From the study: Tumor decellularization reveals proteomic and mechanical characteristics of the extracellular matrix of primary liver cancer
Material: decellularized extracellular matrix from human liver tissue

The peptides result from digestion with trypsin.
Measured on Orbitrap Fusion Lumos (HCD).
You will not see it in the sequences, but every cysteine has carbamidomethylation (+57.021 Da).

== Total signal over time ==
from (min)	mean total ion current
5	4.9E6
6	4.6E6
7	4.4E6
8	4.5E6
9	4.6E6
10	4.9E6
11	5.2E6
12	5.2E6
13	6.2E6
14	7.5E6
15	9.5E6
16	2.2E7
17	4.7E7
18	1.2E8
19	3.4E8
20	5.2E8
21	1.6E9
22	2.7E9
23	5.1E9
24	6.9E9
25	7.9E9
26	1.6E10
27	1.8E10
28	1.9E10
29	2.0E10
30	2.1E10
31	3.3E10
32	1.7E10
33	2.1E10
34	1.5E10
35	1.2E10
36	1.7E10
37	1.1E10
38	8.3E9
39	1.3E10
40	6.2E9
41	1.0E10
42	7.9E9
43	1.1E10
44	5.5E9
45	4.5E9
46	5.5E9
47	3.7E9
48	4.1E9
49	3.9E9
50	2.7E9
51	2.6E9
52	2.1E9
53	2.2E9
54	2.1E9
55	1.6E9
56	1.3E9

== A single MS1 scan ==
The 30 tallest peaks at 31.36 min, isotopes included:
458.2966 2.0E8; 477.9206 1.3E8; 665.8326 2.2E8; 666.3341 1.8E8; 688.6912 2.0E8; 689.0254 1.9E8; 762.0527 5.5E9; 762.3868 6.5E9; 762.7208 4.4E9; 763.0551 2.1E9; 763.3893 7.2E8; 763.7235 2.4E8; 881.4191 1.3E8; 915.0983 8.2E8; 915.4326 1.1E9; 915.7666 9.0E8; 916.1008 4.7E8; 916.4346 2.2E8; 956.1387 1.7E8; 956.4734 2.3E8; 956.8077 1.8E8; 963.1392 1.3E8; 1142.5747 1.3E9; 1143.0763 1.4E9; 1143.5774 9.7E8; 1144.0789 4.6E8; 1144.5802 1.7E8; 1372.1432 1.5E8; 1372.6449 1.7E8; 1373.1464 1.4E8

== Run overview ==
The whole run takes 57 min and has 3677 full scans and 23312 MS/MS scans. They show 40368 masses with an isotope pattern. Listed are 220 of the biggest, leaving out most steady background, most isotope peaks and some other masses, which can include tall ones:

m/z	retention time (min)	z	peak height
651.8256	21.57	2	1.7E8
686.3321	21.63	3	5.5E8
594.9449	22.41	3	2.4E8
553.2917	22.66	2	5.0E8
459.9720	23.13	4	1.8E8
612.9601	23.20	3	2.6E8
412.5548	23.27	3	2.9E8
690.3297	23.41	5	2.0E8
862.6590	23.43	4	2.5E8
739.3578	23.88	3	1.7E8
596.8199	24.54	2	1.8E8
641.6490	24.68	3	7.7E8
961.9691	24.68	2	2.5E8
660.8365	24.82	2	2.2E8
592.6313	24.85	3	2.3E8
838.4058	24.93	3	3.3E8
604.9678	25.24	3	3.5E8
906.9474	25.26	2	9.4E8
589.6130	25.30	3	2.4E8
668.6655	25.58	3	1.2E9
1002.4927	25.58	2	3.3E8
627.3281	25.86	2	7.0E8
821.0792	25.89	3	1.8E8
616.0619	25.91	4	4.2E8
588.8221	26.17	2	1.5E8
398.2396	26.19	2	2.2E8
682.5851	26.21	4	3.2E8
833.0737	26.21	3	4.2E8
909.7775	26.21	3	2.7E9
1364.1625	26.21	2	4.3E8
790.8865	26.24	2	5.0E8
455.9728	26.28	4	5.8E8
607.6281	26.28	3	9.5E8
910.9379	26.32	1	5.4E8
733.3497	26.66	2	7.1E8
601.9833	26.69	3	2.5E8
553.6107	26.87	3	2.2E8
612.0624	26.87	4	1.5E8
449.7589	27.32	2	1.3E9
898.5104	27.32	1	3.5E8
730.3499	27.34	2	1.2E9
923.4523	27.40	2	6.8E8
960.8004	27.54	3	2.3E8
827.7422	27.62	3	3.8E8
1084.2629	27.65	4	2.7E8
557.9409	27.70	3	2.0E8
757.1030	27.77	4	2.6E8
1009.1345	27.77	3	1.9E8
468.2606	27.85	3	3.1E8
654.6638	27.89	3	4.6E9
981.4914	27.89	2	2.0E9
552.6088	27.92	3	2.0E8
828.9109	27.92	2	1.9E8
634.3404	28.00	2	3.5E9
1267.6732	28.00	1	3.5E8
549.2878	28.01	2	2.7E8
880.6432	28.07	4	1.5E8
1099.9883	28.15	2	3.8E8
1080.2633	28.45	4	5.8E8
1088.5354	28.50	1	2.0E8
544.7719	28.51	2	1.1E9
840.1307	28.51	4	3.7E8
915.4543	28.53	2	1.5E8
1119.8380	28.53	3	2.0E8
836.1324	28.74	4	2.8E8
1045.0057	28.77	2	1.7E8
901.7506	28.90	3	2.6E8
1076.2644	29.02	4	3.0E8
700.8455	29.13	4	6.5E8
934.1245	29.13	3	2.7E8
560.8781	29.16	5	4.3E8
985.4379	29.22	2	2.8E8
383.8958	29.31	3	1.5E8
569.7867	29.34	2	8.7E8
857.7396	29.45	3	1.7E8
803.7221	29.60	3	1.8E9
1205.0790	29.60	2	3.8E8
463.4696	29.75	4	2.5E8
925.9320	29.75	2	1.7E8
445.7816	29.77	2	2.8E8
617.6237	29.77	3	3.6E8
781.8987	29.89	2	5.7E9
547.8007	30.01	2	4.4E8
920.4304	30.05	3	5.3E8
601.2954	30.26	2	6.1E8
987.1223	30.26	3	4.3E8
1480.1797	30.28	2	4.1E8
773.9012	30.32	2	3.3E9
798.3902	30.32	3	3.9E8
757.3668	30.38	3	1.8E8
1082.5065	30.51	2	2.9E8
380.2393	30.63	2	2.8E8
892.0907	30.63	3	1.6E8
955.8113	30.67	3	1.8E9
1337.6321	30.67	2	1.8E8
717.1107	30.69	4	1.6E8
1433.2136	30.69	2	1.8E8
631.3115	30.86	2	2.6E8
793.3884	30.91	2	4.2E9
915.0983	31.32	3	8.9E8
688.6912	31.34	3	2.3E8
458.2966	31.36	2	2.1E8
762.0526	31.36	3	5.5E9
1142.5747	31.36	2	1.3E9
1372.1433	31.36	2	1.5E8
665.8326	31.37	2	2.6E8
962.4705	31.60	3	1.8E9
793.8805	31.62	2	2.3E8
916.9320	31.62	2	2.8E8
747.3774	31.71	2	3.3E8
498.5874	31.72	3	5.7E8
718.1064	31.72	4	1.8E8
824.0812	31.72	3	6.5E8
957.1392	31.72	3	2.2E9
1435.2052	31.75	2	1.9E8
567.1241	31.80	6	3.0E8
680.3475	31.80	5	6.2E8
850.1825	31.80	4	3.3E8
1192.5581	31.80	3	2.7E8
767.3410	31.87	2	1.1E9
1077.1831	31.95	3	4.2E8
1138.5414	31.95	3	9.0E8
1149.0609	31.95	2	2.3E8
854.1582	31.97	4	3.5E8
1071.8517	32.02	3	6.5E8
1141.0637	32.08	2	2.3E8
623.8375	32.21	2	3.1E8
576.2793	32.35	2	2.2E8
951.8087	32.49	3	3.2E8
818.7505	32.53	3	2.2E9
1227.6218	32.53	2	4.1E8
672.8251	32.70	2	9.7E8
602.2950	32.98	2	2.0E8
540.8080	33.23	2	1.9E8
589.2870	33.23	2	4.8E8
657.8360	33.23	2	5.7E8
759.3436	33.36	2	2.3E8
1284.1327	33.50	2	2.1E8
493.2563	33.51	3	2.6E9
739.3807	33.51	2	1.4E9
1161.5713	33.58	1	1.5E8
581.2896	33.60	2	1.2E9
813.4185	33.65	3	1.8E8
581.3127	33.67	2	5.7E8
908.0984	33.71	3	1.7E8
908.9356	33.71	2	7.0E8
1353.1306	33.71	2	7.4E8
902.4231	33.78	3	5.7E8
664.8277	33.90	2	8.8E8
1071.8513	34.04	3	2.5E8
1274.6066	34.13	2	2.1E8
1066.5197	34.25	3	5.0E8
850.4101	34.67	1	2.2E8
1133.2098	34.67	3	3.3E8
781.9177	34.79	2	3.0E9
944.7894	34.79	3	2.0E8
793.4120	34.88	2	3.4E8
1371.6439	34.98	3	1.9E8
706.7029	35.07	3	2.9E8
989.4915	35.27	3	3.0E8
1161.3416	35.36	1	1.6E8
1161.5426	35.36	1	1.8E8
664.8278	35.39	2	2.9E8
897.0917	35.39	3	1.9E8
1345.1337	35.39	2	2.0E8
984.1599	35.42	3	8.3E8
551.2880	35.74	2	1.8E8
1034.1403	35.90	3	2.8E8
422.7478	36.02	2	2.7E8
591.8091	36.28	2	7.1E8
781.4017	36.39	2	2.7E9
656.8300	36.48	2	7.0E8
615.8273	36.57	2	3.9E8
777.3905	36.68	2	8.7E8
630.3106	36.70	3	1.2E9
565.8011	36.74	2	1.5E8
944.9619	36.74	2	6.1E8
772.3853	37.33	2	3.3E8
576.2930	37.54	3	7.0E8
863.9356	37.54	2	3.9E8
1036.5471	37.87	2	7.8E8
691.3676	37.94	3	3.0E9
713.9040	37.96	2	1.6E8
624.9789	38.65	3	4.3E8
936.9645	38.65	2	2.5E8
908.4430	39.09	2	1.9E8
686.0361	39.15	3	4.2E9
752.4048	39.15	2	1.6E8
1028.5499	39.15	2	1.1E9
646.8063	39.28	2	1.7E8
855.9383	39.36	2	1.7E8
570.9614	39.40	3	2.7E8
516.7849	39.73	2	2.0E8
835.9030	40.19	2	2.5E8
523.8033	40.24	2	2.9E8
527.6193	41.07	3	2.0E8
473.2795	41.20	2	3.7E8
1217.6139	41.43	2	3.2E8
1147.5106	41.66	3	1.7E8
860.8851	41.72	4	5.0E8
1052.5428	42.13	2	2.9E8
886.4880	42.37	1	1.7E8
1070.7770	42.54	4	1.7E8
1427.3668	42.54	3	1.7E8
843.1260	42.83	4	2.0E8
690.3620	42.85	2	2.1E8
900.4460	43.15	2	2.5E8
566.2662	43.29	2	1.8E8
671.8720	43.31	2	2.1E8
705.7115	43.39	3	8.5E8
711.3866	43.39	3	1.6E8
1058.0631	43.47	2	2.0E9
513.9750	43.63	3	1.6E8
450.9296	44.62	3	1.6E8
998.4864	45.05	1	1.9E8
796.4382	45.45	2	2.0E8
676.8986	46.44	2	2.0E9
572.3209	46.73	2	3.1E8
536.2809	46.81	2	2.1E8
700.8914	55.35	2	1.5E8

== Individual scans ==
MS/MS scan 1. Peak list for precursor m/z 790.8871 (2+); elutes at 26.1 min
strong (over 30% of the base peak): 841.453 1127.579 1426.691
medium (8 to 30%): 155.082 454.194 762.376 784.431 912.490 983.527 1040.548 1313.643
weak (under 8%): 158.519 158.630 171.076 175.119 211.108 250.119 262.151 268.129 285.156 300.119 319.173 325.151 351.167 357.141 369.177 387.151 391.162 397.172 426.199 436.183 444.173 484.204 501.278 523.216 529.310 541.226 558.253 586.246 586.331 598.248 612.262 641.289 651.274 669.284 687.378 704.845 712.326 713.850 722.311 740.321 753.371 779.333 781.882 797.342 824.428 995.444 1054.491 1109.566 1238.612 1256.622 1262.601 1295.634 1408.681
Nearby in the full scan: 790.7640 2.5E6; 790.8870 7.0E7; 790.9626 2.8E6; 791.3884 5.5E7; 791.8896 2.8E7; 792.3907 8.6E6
Peak assignments: 175.12 y(1) | 262.15 y(2) | 319.17 y(3) | 529.31 y(5) | 586.33 y(6) | 687.38 y(7) | 784.43 y(8) | 841.45 y(9) | 912.49 y(10) | 983.53 y(11) | 1040.55 y(12) | 1127.58 y(13) | 1256.62 y(14) | 1313.64 y(15) | 1426.69 y(16) | 713.85 y(16)++ | 762.38 y(17)++ | 155.08 b(2) | 268.13 b(3) | 325.15 b(4) | 454.19 b(5) | 541.23 b(6) | 598.25 b(7) | 669.28 b(8) | 740.32 b(9) | 797.34 b(10) | 995.44 b(12) | 1262.60 b(15) | 824.43 y(9)-NH3 | 1109.57 y(13)-H2O | 1238.61 y(14)-H2O | 1295.63 y(15)-H2O | 1408.68 y(16)-H2O | 704.85 y(16)-H2O++ | 753.37 y(17)-H2O++ | 250.12 b(3)-H2O | 436.18 b(5)-H2O | 523.22 b(6)-H2O | 651.27 b(8)-H2O | 722.31 b(9)-H2O | 779.33 b(10)-H2O | 426.20 a(5) | 641.29 a(8) | 712.33 a(9) | 781.88 parent-H2O++ | 171.08 int(P[+15.9949]G) | 211.11 int(PP[+15.9949]) | 300.12 int(P[+15.9949]GE) | 387.15 int(P[+15.9949]GES) | 397.17 int(PP[+15.9949]GE) | 444.17 int(P[+15.9949]GESG) | 484.20 int(PP[+15.9949]GES)
Best match: GPP[+15.9949]GESGAAGPTGPIGSR
Conf.: 0.90
Alternatives: none close
From: Collagen alpha-2(I) chain (COL1A2, P08123)

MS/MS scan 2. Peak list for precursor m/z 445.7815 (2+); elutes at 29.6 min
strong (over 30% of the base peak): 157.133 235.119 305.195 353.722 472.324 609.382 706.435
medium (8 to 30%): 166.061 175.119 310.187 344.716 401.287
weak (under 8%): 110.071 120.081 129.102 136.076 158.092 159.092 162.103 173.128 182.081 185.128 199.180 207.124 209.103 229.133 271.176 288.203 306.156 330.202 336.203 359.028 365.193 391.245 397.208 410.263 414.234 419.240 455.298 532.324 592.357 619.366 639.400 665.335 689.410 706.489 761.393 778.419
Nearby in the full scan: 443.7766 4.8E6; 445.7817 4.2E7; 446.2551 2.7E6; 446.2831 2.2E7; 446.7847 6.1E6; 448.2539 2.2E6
Peak assignments: 175.12 y(1) | 288.20 y(2) | 401.29 y(3) | 472.32 y(4) | 609.38 y(5) | 305.20 y(5)++ | 706.44 y(6) | 353.72 y(6)++ | 410.26 y(7)++ | 185.13 b(2) | 419.24 b(4) | 158.09 y(1)-NH3 | 271.18 y(2)-NH3 | 455.30 y(4)-NH3 | 592.36 y(5)-NH3 | 689.41 y(6)-NH3 | 157.13 a(2) | 391.25 a(4) | 207.12 int(PH-CO) | 209.10 int(HA) | 235.12 int(PH) | 306.16 int(PHA) | 532.32 int(PHAIL) | 110.07 Imm-H
Best match: ALPHAILR
Conf.: 0.99
Alternatives: none close
From: Actin, cytoplasmic 2 (ACTG1, P63261) (or a close relative)

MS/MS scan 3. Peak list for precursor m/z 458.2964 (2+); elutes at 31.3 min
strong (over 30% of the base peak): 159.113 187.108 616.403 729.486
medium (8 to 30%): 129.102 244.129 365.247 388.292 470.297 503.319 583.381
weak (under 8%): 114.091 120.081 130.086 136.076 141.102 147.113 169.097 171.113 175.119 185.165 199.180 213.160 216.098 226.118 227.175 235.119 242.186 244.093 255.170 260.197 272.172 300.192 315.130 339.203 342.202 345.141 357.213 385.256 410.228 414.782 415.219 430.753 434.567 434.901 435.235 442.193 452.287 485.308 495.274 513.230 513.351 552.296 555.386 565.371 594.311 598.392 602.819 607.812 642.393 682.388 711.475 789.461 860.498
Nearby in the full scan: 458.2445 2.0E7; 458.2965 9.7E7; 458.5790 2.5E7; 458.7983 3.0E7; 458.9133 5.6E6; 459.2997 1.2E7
Peak assignments: 147.11 y(1) | 260.20 y(2) | 388.29 y(3) | 503.32 y(4) | 616.40 y(5) | 729.49 y(6) | 365.25 y(6)++ | 414.78 y(7)++ | 187.11 b(2) | 300.19 b(3) | 129.10 y(1)-H2O | 130.09 y(1)-NH3 | 242.19 y(2)-H2O | 485.31 y(4)-H2O | 598.39 y(5)-H2O | 711.48 y(6)-H2O | 169.10 b(2)-H2O | 159.11 a(2) | 185.17 int(VL-CO) | 199.18 int(LL-CO) | 213.16 int(VL) | 227.18 int(LL) | 244.13 int(DK) | 342.20 int(LLD) | 357.21 int(LDK) | 470.30 int(LLDK)
Best match: SVLLDKIK
Conf.: 0.99
Alternatives: none close
From: Collagen alpha-3(VI) chain (COL6A3, P12111)

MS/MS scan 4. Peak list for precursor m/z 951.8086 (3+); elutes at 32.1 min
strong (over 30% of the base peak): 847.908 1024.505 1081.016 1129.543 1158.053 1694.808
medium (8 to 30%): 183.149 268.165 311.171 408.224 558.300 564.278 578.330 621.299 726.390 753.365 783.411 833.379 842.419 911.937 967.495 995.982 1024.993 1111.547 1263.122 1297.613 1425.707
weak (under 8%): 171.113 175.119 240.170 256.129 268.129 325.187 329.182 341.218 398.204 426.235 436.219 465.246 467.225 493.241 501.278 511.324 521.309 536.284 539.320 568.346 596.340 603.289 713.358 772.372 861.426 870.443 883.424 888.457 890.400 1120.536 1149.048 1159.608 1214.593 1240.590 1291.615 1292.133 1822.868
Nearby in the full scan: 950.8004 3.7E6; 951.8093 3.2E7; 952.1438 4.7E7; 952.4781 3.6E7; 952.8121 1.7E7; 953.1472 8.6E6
Peak assignments: 175.12 y(1) | 501.28 y(5) | 558.30 y(6) | 726.39 y(8) | 783.41 y(9) | 870.44 y(10) | 967.50 y(11) | 1111.55 y(13) | 1240.59 y(14) | 1297.61 y(15) | 1425.71 y(16) | 713.36 y(16)++ | 1694.81 y(19) | 847.91 y(19)++ | 883.42 y(20)++ | 1822.87 y(21) | 911.94 y(21)++ | 995.98 y(23)++ | 1081.02 y(25)++ | 1129.54 y(26)++ | 1158.05 y(27)++ | 1214.59 y(28)++ | 1263.12 y(29)++ | 861.43 y(30)+++ | 171.11 b(2) | 329.18 b(4) | 426.24 b(5) | 539.32 b(6) | 596.34 b(7) | 1159.61 b(14) | 1120.54 y(26)-H2O++ | 1149.05 y(27)-H2O++ | 311.17 b(4)-H2O | 408.22 b(5)-H2O | 521.31 b(6)-H2O | 578.33 b(7)-H2O | 511.32 a(6) | 568.35 a(7) | 256.13 int(TGP) | 268.13 int(GPP[+15.9949]) | 268.17 int(GPI) | 325.19 int(GPIG) | 398.20 int(PGDK) | 436.22 int(PP[+15.9949]GPA) | 467.23 int(P[+15.9949]GPAGA) | 493.24 int(PP[+15.9949]GPAG)
Best match: GLTGPIGPP[+15.9949]GPAGAPGDKGESGPSGPAGPTGAR
Conf.: 0.75
Alternatives: something unlisted (prob. 0.25)
From: Collagen alpha-1(I) chain (COL1A1, P02452), if the peptide is right

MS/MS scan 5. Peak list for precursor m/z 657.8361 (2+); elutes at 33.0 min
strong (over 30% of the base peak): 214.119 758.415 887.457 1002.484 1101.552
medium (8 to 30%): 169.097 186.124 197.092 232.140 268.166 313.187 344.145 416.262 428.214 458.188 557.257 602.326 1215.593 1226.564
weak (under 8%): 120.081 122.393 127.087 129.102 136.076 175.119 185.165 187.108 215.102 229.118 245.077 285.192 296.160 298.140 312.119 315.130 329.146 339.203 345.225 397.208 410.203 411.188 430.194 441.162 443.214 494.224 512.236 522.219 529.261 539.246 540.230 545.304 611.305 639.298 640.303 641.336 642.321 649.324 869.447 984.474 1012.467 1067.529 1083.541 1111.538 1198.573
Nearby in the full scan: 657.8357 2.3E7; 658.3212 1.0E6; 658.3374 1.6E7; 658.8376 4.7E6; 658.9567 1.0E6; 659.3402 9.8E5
Peak assignments: 175.12 y(1) | 232.14 y(2) | 345.23 y(3) | 416.26 y(4) | 545.30 y(5) | 602.33 y(6) | 758.42 y(8) | 887.46 y(9) | 1002.48 y(10) | 1101.55 y(11) | 1215.59 y(12) | 214.12 b(2) | 313.19 b(3) | 428.21 b(4) | 557.26 b(5) | 1083.54 b(11) | 641.34 y(7)-H2O | 642.32 y(7)-NH3 | 869.45 y(9)-H2O | 984.47 y(10)-H2O | 1198.57 y(12)-NH3 | 197.09 b(2)-NH3 | 296.16 b(3)-NH3 | 410.20 b(4)-H2O | 411.19 b(4)-NH3 | 539.25 b(5)-H2O | 540.23 b(5)-NH3 | 639.30 b(6)-NH3 | 186.12 a(2) | 285.19 a(3) | 529.26 a(5) | 649.32 parent-NH3++ | 187.11 int(VD-CO) | 215.10 int(VD) | 229.12 int(EV) | 245.08 int(DE) | 315.13 int(GGEA) | 329.15 int(NVD) | 344.15 int(VDE) | 443.21 int(VDEV) | 458.19 int(NVDE)
Best match: VNVDEVGGEALGR
Conf.: 0.99
Alternatives: none close
From: Hemoglobin subunit beta (HBB, P68871) (or a close relative)

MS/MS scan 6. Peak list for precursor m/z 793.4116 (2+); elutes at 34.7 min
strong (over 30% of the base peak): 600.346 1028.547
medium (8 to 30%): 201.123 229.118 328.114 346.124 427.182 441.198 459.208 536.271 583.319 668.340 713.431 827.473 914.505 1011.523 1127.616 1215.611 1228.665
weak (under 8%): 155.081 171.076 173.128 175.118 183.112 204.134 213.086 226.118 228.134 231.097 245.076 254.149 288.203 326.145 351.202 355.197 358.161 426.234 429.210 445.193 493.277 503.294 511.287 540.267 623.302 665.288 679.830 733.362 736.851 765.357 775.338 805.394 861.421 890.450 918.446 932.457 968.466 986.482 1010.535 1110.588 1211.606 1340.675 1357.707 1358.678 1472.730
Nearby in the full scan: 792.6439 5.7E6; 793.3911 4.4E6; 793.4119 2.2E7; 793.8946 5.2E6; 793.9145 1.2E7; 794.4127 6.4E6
Peak assignments: 175.12 y(1) | 288.20 y(2) | 503.29 y(4) | 600.35 y(5) | 713.43 y(6) | 827.47 y(7) | 914.51 y(8) | 1028.55 y(9) | 1127.62 y(10) | 1228.67 y(11) | 1357.71 y(12) | 1472.73 y(13) | 229.12 b(2) | 358.16 b(3) | 459.21 b(4) | 986.48 b(9) | 583.32 y(5)-NH3 | 1010.54 y(9)-H2O | 1011.52 y(9)-NH3 | 1110.59 y(10)-NH3 | 1340.68 y(12)-NH3 | 441.20 b(4)-H2O | 540.27 b(5)-H2O | 968.47 b(9)-H2O | 201.12 a(2) | 213.09 int(ET-H2O) | 228.13 int(NI) | 231.10 int(ET) | 245.08 int(DE) | 328.11 int(DET-H2O) | 346.12 int(DET) | 426.23 int(NIPT) | 429.21 int(NSNI) | 445.19 int(DETV)
Best match: IDETVNSNIPTNLR
Conf.: 0.99
Alternatives: none close
From: Fibrinogen beta chain (FGB, P02675)

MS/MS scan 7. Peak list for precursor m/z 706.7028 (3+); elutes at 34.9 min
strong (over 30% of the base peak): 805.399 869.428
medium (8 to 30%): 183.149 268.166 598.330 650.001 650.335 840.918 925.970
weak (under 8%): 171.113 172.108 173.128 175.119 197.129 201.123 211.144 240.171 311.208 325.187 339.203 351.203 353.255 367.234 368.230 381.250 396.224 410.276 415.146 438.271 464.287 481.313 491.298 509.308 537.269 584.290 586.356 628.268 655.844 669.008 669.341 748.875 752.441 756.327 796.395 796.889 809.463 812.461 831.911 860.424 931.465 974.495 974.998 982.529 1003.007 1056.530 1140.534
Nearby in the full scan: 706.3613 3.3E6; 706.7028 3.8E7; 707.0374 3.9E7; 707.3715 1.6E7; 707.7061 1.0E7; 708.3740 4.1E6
Peak assignments: 175.12 y(1) | 812.46 y(8) | 982.53 y(10) | 598.33 y(12)++ | 655.84 y(13)++ | 748.88 y(15)++ | 805.40 y(16)++ | 840.92 y(17)++ | 869.43 y(18)++ | 925.97 y(19)++ | 974.50 y(20)++ | 650.00 y(20)+++ | 1003.01 y(21)++ | 669.01 y(21)+++ | 171.11 b(2) | 268.17 b(3) | 381.25 b(4) | 438.27 b(5) | 509.31 b(6) | 796.40 y(16)-H2O++ | 796.89 y(16)-NH3++ | 831.91 y(17)-H2O++ | 860.42 y(18)-H2O++ | 491.30 b(6)-H2O | 240.17 a(3) | 353.26 a(4) | 410.28 a(5) | 481.31 a(6) | 173.13 int(SI-CO) | 183.15 int(PL-CO) | 201.12 int(SI) | 211.14 int(PL) | 325.19 int(GPLG) | 339.20 int(PLGA) | 415.15 int(P[+15.9949]GED) | 628.27 int(P[+15.9949]GEDGR) | 650.34 y(20)+++ iso1 | 669.34 y(21)+++ iso1 | 975.00 y(20)++ iso1
Best match: LGPLGAP[+15.9949]GEDGRP[+15.9949]GPP[+15.9949]GSIGIR
Conf.: 0.70
Alternatives: something unlisted (prob. 0.30)
From: Collagen alpha-2(V) chain (COL5A2, P05997), if the peptide is right

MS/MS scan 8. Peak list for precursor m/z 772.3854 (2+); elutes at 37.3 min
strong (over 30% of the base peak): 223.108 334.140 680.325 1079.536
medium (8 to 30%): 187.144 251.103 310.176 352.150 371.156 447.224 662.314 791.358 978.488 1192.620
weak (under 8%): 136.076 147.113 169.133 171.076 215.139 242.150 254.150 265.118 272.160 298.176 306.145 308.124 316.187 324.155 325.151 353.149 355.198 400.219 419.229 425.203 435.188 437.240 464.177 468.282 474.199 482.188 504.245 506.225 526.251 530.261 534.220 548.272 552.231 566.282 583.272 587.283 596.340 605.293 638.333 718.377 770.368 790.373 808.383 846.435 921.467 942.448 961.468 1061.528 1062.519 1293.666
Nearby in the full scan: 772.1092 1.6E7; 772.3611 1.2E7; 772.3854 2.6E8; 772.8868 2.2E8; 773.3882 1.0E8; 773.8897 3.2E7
Peak assignments: 147.11 y(1) | 310.18 y(2) | 425.20 y(3) | 526.25 y(4) | 583.27 y(5) | 680.33 y(6) | 808.38 y(7) | 921.47 y(8) | 978.49 y(9) | 1079.54 y(10) | 1192.62 y(11) | 1293.67 y(12) | 251.10 b(2) | 352.15 b(3) | 566.28 b(5) | 662.31 y(6)-H2O | 790.37 y(7)-H2O | 791.36 y(7)-NH3 | 961.47 y(9)-NH3 | 1061.53 y(10)-H2O | 1062.52 y(10)-NH3 | 638.33 y(12)-H2O++ | 334.14 b(3)-H2O | 447.22 b(4)-H2O | 548.27 b(5)-H2O | 605.29 b(6)-H2O | 718.38 b(7)-H2O | 846.44 b(8)-H2O | 223.11 a(2) | 324.16 a(3) | 187.14 int(TI-CO) | 215.14 int(TI) | 242.15 int(LQ) | 254.15 int(ITG-H2O) | 265.12 int(YT) | 272.16 int(ITG) | 298.18 int(TIT-H2O) | 316.19 int(TIT) | 371.16 int(PGTD) | 400.22 int(TGLQ) | 534.22 int(PGTDY) | 136.08 Imm-Y
Best match: SYTITGLQPGTDYK
Conf.: 0.99
Alternatives: none close
From: Fibronectin (FN1, P02751)

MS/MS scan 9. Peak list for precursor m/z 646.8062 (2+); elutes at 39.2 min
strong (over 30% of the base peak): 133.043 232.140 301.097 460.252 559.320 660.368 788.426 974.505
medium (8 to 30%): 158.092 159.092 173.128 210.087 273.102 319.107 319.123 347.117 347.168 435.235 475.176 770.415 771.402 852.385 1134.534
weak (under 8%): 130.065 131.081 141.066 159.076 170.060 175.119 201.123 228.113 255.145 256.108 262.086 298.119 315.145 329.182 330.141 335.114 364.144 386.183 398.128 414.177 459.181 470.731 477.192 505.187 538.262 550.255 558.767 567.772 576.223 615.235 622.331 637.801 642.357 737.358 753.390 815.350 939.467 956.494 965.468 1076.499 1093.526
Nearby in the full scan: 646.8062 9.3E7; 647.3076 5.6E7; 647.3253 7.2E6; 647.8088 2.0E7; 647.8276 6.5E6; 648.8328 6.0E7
Peak assignments: 175.12 y(1) | 232.14 y(2) | 347.17 y(3) | 460.25 y(4) | 559.32 y(5) | 660.37 y(6) | 788.43 y(7) | 974.51 y(8) | 1134.53 y(9) | 567.77 y(9)++ | 159.08 b(2) | 319.11 b(3) | 505.19 b(4) | 158.09 y(1)-NH3 | 330.14 y(3)-NH3 | 642.36 y(6)-H2O | 770.42 y(7)-H2O | 771.40 y(7)-NH3 | 956.49 y(8)-H2O | 558.77 y(9)-H2O++ | 141.07 b(2)-H2O | 301.10 b(3)-H2O | 615.24 b(5)-H2O | 815.35 b(7)-H2O | 131.08 a(2) | 477.19 a(4) | 637.80 parent-H2O++ | 173.13 int(TV-CO) | 201.12 int(TV) | 262.09 int(TC) | 315.15 int(WQ) | 319.12 int(CW-CO) | 329.18 int(QTV) | 347.12 int(CW) | 475.18 int(CWQ) | 576.22 int(TCWQ) | 133.04 Imm-C(cam) | 159.09 Imm-W
Best match: GTCWQTVIDGR
Conf.: 0.99
Alternatives: none close
From: Fibrillin-1 (FBN1, P35555)

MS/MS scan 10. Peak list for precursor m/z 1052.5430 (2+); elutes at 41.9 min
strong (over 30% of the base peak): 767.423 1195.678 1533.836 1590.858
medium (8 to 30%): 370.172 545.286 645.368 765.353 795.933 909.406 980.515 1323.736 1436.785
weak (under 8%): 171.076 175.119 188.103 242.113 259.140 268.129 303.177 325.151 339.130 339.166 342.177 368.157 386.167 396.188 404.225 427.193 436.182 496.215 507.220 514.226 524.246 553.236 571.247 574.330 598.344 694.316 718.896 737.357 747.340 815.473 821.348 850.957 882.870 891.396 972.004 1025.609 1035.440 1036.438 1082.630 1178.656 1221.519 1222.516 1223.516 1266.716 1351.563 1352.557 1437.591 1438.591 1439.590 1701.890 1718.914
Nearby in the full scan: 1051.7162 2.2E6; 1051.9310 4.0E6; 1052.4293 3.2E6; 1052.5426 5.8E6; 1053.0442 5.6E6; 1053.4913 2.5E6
Peak assignments: 175.12 y(1) | 303.18 y(3) | 404.23 y(4) | 574.33 y(6) | 645.37 y(7) | 815.47 y(9) | 1025.61 y(11) | 1082.63 y(12) | 1195.68 y(13) | 598.34 y(13)++ | 1266.72 y(14) | 1323.74 y(15) | 1436.79 y(16) | 718.90 y(16)++ | 1533.84 y(17) | 767.42 y(17)++ | 1590.86 y(18) | 795.93 y(18)++ | 1718.91 y(19) | 980.52 y(22)++ | 386.17 b(5) | 514.23 b(6) | 571.25 b(7) | 909.41 b(11) | 1178.66 y(13)-NH3 | 1701.89 y(19)-NH3 | 850.96 y(19)-H2O++ | 972.00 y(22)-NH3++ | 368.16 b(5)-H2O | 496.22 b(6)-H2O | 553.24 b(7)-H2O | 821.35 b(10)-NH3 | 891.40 b(11)-H2O | 171.08 int(P[+15.9949]G) | 242.11 int(P[+15.9949]GA) | 268.13 int(GPP[+15.9949]) | 325.15 int(GPP[+15.9949]G) | 339.17 int(PP[+15.9949]GA) | 370.17 int(P[+15.9949]GAQ) | 396.19 int(QGPP[+15.9949]) | 427.19 int(P[+15.9949]GAQG) | 524.25 int(P[+15.9949]GAQGP)
Best match: GSP[+15.9949]GAQGPP[+15.9949]GAP[+15.9949]GPLGIAGITGAR
Conf.: 0.60
Alternatives: something unlisted (prob. 0.40)
From: Collagen alpha-1(III) chain (COL3A1, P02461), if the peptide is right

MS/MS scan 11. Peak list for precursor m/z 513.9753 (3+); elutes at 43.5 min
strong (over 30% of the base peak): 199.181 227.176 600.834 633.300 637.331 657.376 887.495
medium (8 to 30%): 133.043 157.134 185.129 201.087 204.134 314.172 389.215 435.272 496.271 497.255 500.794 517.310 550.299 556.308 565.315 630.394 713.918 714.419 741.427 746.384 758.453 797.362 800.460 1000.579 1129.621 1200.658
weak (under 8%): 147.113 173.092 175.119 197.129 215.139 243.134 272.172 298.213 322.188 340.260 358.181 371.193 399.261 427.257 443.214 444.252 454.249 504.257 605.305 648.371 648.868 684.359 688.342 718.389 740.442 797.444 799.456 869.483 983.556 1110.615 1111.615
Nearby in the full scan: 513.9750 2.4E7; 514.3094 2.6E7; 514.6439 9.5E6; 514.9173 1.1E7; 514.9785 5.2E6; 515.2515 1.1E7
Peak assignments: 147.11 y(1) | 204.13 y(2) | 389.22 y(4) | 517.31 y(5) | 630.39 y(6) | 758.45 y(7) | 887.50 y(8) | 444.25 y(8)++ | 1000.58 y(9) | 500.79 y(9)++ | 1129.62 y(10) | 565.32 y(10)++ | 1200.66 y(11) | 600.83 y(11)++ | 657.38 y(12)++ | 713.92 y(13)++ | 227.18 b(2) | 340.26 b(3) | 741.43 y(7)-NH3 | 869.48 y(8)-H2O | 983.56 y(9)-NH3 | 1111.62 y(10)-H2O | 556.31 y(10)-H2O++ | 648.37 y(12)-H2O++ | 648.87 y(12)-NH3++ | 199.18 a(2) | 157.13 int(LA-CO) | 173.09 int(AE-CO) | 185.13 int(LA) | 201.09 int(AE) | 215.14 int(EL-CO) | 243.13 int(EL) | 298.21 int(LLA) | 314.17 int(LAE) | 371.19 int(LEQ) | 427.26 int(LLAE) | 443.21 int(AELE) | 714.42 y(13)++ iso1
Best match: ILLAELEQLKGQGK
Conf.: 0.99
Alternatives: none close
From: Vimentin (VIM, P08670)
Likely interfering peptide: ARFEELCSDLFR (3+, m/z 514.92): 175.12 y(1) | 322.19 y(2) | 435.27 y(3) | 504.26 b(4) | 550.30 y(4) | 633.30 b(5) | 637.33 y(5) | 746.38 b(6) | 797.36 y(6)

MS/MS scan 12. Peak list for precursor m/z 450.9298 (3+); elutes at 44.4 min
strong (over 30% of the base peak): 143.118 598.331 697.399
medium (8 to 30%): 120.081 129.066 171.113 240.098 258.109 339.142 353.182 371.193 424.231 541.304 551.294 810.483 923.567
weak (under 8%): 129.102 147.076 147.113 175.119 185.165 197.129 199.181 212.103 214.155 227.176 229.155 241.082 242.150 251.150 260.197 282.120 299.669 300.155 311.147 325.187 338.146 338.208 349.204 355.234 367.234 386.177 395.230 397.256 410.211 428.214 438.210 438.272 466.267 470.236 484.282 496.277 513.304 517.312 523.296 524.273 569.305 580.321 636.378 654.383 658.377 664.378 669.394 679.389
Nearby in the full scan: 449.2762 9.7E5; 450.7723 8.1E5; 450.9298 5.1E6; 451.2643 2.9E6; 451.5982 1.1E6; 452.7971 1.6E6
Peak assignments: 147.11 y(1) | 260.20 y(2) | 397.26 y(3) | 598.33 y(6) | 299.67 y(6)++ | 697.40 y(7) | 349.20 y(7)++ | 923.57 y(9) | 171.11 b(2) | 300.16 b(3) | 428.21 b(4) | 541.30 b(5) | 654.38 b(6) | 129.10 y(1)-H2O | 580.32 y(6)-H2O | 679.39 y(7)-H2O | 517.31 y(10)-H2O++ | 524.27 b(5)-NH3 | 636.38 b(6)-H2O | 143.12 a(2) | 513.30 a(5) | 199.18 int(LL-CO) | 214.16 int(QL-CO) | 227.18 int(LL) | 240.10 int(EQ-H2O) | 242.15 int(QL) | 251.15 int(HL) | 258.11 int(EQ) | 282.12 int(GSH) | 339.14 int(GGSH) | 353.18 int(LEQ-H2O) | 355.23 int(QLL) | 371.19 int(LEQ)
Best match: GLEQLLVGGSHLK
Conf.: 0.99
Alternatives: none close
From: Collagen alpha-1(VI) chain (COL6A1, P12109)

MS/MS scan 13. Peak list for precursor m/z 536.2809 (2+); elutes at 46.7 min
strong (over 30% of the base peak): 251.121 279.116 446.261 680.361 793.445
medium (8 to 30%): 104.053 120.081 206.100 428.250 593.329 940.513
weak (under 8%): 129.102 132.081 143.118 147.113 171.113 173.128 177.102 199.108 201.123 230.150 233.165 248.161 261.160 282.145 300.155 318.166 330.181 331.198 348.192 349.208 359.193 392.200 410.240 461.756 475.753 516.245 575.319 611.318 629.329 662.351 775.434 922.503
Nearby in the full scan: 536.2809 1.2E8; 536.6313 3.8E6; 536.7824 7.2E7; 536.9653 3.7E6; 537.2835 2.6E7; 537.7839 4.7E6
Peak assignments: 147.11 y(1) | 248.16 y(2) | 349.21 y(3) | 446.26 y(4) | 593.33 y(5) | 680.36 y(6) | 793.45 y(7) | 940.51 y(8) | 279.12 b(2) | 392.20 b(3) | 129.10 y(1)-H2O | 230.15 y(2)-H2O | 331.20 y(3)-H2O | 428.25 y(4)-H2O | 575.32 y(5)-H2O | 662.35 y(6)-H2O | 775.43 y(7)-H2O | 922.50 y(8)-H2O | 461.76 y(8)-H2O++ | 251.12 a(2) | 171.11 int(PT-CO) | 173.13 int(LS-CO) | 199.11 int(PT) | 201.12 int(LS) | 233.17 int(FL-CO) | 261.16 int(FL) | 282.15 int(PTT-H2O) | 300.16 int(PTT) | 330.18 int(FLS-H2O) | 348.19 int(FLS) | 104.05 Imm-M | 120.08 Imm-F
Best match: MFLSFPTTK
Conf.: 0.99
Alternatives: none close
From: Hemoglobin subunit alpha (HBA1, P69905) (or a close relative)

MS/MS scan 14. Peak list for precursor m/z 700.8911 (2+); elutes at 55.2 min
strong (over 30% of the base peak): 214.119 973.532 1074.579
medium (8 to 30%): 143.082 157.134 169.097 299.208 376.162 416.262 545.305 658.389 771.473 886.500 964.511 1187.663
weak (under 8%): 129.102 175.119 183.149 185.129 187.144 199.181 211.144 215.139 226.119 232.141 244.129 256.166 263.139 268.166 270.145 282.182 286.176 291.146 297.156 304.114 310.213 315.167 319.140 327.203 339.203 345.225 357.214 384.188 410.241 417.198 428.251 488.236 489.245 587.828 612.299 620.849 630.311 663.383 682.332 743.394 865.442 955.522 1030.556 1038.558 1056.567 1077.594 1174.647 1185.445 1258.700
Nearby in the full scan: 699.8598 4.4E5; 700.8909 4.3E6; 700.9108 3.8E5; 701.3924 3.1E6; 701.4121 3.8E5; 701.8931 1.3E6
Peak assignments: 175.12 y(1) | 232.14 y(2) | 345.23 y(3) | 416.26 y(4) | 545.31 y(5) | 658.39 y(6) | 771.47 y(7) | 886.50 y(8) | 973.53 y(9) | 1074.58 y(10) | 1187.66 y(11) | 1258.70 y(12) | 143.08 b(2) | 214.12 b(3) | 327.20 b(4) | 428.25 b(5) | 630.31 b(7) | 743.39 b(8) | 1056.57 b(11) | 955.52 y(9)-H2O | 620.85 y(12)-H2O++ | 410.24 b(5)-H2O | 612.30 b(7)-H2O | 299.21 a(4) | 157.13 int(AI-CO) | 185.13 int(AI) | 187.14 int(IT-CO) | 215.14 int(IT) | 256.17 int(AAI) | 268.17 int(AIT-H2O) | 286.18 int(AIT) | 304.11 int(TSD) | 357.21 int(AAIT) | 417.20 int(ITSD)
Best match: AAAITSDILEALGR
Conf.: 0.99
Alternatives: none close
From: Periostin (POSTN, Q15063)

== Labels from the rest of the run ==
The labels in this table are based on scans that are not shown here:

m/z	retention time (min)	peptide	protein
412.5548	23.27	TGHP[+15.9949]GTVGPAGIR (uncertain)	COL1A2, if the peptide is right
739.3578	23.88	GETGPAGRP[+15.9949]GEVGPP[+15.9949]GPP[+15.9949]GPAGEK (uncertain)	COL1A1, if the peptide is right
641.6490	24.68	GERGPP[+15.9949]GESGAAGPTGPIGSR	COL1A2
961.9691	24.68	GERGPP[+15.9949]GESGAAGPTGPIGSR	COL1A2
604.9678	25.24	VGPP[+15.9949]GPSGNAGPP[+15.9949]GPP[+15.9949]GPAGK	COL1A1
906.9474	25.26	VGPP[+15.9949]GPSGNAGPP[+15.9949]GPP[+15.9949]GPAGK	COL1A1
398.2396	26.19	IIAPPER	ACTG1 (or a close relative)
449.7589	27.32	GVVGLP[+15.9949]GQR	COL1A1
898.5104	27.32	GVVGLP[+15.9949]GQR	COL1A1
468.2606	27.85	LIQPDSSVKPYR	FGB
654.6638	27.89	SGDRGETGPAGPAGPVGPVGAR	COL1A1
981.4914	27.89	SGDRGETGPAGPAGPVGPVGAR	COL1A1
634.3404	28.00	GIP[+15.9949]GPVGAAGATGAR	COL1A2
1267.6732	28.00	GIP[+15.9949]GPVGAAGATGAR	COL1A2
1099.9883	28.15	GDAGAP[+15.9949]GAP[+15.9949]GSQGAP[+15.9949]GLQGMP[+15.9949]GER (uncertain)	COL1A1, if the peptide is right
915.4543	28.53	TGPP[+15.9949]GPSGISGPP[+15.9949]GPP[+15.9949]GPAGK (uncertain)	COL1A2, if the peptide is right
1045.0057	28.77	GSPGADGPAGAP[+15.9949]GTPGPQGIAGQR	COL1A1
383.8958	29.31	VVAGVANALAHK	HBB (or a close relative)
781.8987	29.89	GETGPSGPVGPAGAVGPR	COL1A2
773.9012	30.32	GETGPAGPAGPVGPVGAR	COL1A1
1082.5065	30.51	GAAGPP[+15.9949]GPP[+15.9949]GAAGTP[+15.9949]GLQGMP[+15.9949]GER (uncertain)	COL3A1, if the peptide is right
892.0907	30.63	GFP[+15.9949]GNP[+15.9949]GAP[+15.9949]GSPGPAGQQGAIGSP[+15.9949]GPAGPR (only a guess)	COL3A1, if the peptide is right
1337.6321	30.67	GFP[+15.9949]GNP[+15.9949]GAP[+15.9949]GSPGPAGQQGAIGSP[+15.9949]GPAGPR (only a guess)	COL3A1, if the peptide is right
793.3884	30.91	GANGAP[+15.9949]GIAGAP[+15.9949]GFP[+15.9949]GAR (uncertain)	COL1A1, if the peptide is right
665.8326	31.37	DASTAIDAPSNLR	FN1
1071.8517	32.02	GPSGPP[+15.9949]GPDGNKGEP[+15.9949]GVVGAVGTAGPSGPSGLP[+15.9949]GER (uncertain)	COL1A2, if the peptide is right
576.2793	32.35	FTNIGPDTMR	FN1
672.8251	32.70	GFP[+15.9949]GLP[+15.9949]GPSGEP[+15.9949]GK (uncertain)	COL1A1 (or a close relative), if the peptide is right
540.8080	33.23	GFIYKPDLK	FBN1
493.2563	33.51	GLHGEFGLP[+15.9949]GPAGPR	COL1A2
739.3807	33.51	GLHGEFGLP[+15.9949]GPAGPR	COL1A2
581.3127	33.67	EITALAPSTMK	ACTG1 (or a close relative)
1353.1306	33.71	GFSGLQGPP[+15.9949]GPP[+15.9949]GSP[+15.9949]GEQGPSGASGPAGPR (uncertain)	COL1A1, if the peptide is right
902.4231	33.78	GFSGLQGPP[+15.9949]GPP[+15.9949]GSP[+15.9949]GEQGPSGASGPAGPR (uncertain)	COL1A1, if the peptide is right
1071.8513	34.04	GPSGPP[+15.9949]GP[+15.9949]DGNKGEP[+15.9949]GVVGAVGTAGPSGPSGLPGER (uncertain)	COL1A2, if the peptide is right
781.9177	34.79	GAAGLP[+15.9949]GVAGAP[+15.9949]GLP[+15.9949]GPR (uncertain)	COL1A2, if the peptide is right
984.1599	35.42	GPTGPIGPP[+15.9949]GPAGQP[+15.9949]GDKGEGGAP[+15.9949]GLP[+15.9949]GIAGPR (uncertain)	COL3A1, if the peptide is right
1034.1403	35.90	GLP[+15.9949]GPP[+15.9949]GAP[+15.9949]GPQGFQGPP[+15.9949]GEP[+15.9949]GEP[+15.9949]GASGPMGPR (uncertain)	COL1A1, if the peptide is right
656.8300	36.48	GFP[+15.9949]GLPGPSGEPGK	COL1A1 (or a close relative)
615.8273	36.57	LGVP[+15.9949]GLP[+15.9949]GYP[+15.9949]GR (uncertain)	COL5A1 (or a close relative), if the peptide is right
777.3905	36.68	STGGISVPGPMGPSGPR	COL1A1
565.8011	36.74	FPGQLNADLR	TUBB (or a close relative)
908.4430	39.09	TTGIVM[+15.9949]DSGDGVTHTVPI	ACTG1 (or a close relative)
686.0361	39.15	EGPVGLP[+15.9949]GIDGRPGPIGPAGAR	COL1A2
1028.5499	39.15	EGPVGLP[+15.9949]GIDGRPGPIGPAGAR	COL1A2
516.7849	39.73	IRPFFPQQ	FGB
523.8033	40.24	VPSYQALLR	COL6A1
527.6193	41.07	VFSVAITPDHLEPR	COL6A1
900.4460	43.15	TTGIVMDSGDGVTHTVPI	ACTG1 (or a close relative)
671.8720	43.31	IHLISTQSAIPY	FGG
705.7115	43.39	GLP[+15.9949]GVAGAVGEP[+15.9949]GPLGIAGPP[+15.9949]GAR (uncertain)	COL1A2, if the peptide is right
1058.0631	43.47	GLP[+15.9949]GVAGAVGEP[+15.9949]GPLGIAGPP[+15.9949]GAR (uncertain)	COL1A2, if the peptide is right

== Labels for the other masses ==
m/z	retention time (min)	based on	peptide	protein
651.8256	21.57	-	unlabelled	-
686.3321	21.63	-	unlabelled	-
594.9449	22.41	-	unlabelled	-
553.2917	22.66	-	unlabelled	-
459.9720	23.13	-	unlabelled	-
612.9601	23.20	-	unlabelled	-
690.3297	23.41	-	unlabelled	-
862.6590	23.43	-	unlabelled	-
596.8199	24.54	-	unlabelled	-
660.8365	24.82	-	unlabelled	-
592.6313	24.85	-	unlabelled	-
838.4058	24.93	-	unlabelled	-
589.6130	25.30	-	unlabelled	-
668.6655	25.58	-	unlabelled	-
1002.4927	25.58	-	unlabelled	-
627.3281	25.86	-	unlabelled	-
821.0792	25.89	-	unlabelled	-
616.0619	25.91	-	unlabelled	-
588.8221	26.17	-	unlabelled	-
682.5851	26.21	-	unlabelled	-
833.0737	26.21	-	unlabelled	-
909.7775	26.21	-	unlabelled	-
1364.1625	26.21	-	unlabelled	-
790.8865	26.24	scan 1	GPP[+15.9949]GESGAAGPTGPIGSR	COL1A2
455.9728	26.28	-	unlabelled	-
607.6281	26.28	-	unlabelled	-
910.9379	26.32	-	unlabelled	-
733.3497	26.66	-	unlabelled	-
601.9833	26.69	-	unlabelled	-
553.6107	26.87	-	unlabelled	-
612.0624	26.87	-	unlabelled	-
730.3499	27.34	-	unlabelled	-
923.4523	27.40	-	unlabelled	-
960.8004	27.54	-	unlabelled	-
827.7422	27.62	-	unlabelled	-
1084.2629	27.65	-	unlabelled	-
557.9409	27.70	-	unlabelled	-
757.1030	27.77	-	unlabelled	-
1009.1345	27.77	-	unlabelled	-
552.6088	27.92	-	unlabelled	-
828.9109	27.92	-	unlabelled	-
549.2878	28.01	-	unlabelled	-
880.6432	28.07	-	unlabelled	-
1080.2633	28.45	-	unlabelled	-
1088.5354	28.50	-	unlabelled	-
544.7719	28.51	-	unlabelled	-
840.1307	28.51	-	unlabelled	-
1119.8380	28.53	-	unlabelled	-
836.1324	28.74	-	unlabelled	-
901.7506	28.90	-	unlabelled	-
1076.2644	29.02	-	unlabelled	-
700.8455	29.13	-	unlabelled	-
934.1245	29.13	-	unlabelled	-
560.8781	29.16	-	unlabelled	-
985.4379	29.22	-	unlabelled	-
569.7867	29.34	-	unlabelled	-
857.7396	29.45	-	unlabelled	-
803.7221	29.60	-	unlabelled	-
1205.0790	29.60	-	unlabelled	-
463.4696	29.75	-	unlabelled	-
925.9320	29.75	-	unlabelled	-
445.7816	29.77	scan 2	ALPHAILR	ACTG1 (or a close relative)
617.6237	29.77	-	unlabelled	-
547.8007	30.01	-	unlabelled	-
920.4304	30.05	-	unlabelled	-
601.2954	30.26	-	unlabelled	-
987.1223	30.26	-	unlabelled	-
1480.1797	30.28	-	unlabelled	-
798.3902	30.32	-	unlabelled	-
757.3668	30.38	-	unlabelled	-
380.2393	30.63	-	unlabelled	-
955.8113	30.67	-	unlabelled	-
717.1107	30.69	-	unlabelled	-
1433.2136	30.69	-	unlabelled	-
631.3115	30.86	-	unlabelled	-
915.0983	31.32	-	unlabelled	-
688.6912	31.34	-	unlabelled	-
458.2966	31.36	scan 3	SVLLDKIK	COL6A3
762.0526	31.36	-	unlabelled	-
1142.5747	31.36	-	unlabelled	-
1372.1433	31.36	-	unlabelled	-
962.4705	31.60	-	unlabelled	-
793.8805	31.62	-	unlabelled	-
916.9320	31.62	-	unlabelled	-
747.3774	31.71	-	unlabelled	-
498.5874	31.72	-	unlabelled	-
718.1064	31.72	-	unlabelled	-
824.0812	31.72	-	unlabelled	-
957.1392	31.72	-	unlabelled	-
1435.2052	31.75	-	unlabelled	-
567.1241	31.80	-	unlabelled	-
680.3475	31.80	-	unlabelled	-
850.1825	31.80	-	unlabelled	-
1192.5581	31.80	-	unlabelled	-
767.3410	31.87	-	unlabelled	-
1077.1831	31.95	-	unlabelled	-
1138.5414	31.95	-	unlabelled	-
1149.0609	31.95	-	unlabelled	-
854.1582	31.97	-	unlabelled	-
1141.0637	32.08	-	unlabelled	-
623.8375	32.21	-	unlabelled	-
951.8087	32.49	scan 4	GLTGPIGPP[+15.9949]GPAGAPGDKGESGPSGPAGPTGAR (uncertain)	COL1A1, if the peptide is right
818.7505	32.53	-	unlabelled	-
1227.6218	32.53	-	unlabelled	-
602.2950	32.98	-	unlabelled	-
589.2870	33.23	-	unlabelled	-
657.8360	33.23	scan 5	VNVDEVGGEALGR	HBB (or a close relative)
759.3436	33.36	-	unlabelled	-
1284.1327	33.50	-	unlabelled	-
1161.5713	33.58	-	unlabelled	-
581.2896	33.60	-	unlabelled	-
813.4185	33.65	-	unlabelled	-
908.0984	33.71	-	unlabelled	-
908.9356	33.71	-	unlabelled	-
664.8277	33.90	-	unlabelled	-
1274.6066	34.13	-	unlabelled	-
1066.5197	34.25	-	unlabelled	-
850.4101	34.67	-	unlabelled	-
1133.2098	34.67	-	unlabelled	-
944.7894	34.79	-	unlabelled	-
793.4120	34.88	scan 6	IDETVNSNIPTNLR	FGB
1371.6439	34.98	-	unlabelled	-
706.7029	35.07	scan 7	LGPLGAP[+15.9949]GEDGRP[+15.9949]GPP[+15.9949]GSIGIR (uncertain)	COL5A2, if the peptide is right
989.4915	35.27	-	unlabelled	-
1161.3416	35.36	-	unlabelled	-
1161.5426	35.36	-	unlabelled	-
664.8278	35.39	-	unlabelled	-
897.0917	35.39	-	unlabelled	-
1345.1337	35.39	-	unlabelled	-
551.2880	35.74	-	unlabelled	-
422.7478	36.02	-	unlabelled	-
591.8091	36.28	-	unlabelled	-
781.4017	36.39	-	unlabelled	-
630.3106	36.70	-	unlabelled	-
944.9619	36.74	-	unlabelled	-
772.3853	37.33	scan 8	SYTITGLQPGTDYK	FN1
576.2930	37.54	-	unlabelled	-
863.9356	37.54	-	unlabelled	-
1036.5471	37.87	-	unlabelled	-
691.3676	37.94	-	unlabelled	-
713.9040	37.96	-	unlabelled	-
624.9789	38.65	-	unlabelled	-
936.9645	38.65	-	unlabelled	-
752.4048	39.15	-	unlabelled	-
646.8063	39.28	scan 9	GTCWQTVIDGR	FBN1
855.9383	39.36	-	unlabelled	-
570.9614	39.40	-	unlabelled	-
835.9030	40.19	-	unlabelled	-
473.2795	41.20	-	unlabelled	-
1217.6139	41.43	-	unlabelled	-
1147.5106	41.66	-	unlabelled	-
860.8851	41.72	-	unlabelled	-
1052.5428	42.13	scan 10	GSP[+15.9949]GAQGPP[+15.9949]GAP[+15.9949]GPLGIAGITGAR (uncertain)	COL3A1, if the peptide is right
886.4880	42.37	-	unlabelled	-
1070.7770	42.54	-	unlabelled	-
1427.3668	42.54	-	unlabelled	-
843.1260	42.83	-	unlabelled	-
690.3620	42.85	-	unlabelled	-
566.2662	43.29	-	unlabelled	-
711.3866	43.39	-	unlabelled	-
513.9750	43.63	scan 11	ILLAELEQLKGQGK	VIM
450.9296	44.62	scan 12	GLEQLLVGGSHLK	COL6A1
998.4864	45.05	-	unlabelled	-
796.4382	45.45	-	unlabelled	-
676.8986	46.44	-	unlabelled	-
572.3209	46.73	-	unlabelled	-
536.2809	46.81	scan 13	MFLSFPTTK	HBA1 (or a close relative)
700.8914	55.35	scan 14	AAAITSDILEALGR	POSTN

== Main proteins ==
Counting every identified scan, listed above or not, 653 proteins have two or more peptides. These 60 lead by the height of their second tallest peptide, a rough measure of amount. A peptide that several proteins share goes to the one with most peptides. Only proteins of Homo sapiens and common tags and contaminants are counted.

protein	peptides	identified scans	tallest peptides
Collagen alpha-1(I) chain (COL1A1, P02452)	65	203	4.6E9 4.2E9 3.3E9
Collagen alpha-2(I) chain (COL1A2, P08123)	54	139	5.7E9 4.2E9 3.5E9
Actin, cytoplasmic 2 (ACTG1, P63261) (or a close relative)	53	92	7.2E8 5.7E8 5.4E8
Fibrinogen beta chain (FGB, P02675)	68	97	3.4E8 3.1E8 2.0E8
Collagen alpha-1(III) chain (COL3A1, P02461)	40	107	8.3E8 2.9E8 2.9E8
Fibronectin (FN1, P02751)	143	218	3.3E8 2.6E8 2.2E8
Hemoglobin subunit beta (HBB, P68871)	26	67	5.7E8 2.3E8 1.5E8
Collagen alpha-3(VI) chain (COL6A3, P12111)	147	186	2.1E8 2.1E8 1.3E8
Hemoglobin subunit alpha (HBA1, P69905)	22	38	5.0E8 2.1E8 6.7E7
Collagen alpha-1(VI) chain (COL6A1, P12109)	77	107	2.9E8 2.0E8 1.6E8
Fibrillin-1 (FBN1, P35555)	80	129	1.9E8 1.7E8 1.5E8
Histone H4 (H4C1, P62805)	6	9	2.5E8 1.5E8 9.6E7
Collagen alpha-1(V) chain (COL5A1, P20908)	11	21	3.9E8 1.3E8 3.7E7
Fibrinogen gamma chain (FGG, P02679)	51	84	2.1E8 1.2E8 1.2E8
Vimentin (VIM, P08670)	55	87	1.6E8 1.1E8 1.0E8
Pyruvate kinase PKM (PKM, P14618)	39	56	1.3E8 1.1E8 7.7E7
Elongation factor 1-alpha 1 (EEF1A1, P68104) (or a close relative)	31	52	3.0E8 1.0E8 6.2E7
Serine protease 1 (PRSS1, P00760, Bos taurus), a common contaminant	20	27	1.3E8 1.0E8 6.3E7
Collagen alpha-2(V) chain (COL5A2, P05997)	20	28	2.9E8 9.8E7 3.9E7
Periostin (POSTN, Q15063)	61	96	1.5E8 9.6E7 9.5E7
Tubulin beta chain (TUBB, P07437)	45	75	1.5E8 9.4E7 8.7E7
Fibrinogen alpha chain (FGA, P02671)	32	49	1.1E8 9.3E7 8.7E7
Keratin, type II cytoskeletal 8 (KRT8, P05787)	21	31	1.0E8 8.8E7 6.0E7
Collagen alpha-2(VI) chain (COL6A2, P12110)	36	53	9.8E7 8.4E7 7.7E7
Vitronectin (VTN, P04004)	22	32	1.0E8 8.1E7 6.6E7
Peroxiredoxin-1 (PRDX1, Q06830)	16	23	2.3E8 7.4E7 6.7E7
Elastin (ELN, P15502)	16	23	7.5E7 7.3E7 3.9E7
Apolipoprotein A-I (APOA1, P02647)	19	29	1.2E8 7.1E7 4.6E7
Protein-glutamine gamma-glutamyltransferase 2 (TGM2, P21980)	48	75	8.7E7 6.8E7 5.4E7
Tubulin alpha-1B chain (TUBA1B, P68363) (or a close relative)	41	57	2.5E8 6.8E7 6.8E7
Complement C3 (C3, P01024)	66	81	1.1E8 6.7E7 5.1E7
Collagen alpha-2(IV) chain (COL4A2, P08572)	17	23	1.2E8 5.9E7 5.3E7
Histone H2A type 1-B/E (H2AC4, P04908) (or a close relative)	8	8	1.4E8 5.4E7 2.3E7
Endoplasmin (HSP90B1, P14625)	27	34	7.6E7 5.2E7 4.5E7
Collagen alpha-1(XII) chain (COL12A1, Q99715)	45	47	4.8E7 4.7E7 3.5E7
Annexin A4 (ANXA4, P09525)	19	23	4.9E7 4.7E7 2.3E7
Clusterin (CLU, P10909)	19	25	6.7E7 4.4E7 3.6E7
Alpha-actinin-4 (ACTN4, O43707)	32	41	1.6E8 4.3E7 2.3E7
Thrombospondin-1 (THBS1, P07996)	25	31	4.3E7 4.3E7 2.2E7
Complement C4-B (C4B, P0C0L5)	40	46	7.0E7 4.2E7 2.4E7
Myosin-9 (MYH9, P35579)	89	133	4.4E7 4.0E7 3.8E7
Inter-alpha-trypsin inhibitor heavy chain H4 (ITIH4, Q14624)	16	16	3.9E7 3.9E7 1.7E7
Histone H2B type 3-B (H2BC26, Q8N257) (or a close relative)	5	10	2.3E8 3.9E7 1.1E7
Glyceraldehyde-3-phosphate dehydrogenase (GAPDH, P04406)	18	26	5.2E7 3.8E7 2.9E7
Nucleoside diphosphate kinase B (NME2, P22392)	13	19	5.6E7 3.7E7 3.0E7
Albumin (ALB, P02768)	33	37	6.4E7 3.6E7 3.4E7
Actin, aortic smooth muscle (ACTA2, P62736) (or a close relative)	13	16	6.6E7 3.4E7 2.1E7
Heat shock protein HSP 90-beta (HSP90AB1, P08238)	17	21	3.6E7 3.1E7 1.8E7
Keratin, type I cytoskeletal 18 (KRT18, P05783)	14	21	7.9E7 3.1E7 1.8E7
Galectin-4 (LGALS4, P56470)	12	14	4.1E7 3.1E7 2.6E7
Alpha-1-antitrypsin (SERPINA1, P01009)	28	37	4.8E7 3.0E7 2.4E7
Asporin (ASPN, Q9BXN1)	18	23	6.2E7 2.9E7 1.4E7
Profilin-1 (PFN1, P07737)	7	11	4.6E7 2.9E7 8.6E6
Kininogen-1 (KNG1, P01042)	9	10	3.4E7 2.9E7 8.4E6
Keratin, type I cytoskeletal 19 (KRT19, P08727)	8	9	4.2E7 2.9E7 7.2E6
Elongation factor 2 (EEF2, P13639)	20	21	3.1E7 2.8E7 1.5E7
Actin-related protein 2 (ACTR2, P61160)	11	16	2.9E7 2.8E7 1.4E7
Galectin-1 (LGALS1, P09382)	8	12	2.9E7 2.8E7 1.8E7
Transforming growth factor-beta-induced protein ig-h3 (TGFBI, Q15582)	27	35	3.5E7 2.7E7 2.1E7
EMILIN-1 (EMILIN1, Q9Y6C2)	16	20	5.1E7 2.7E7 2.4E7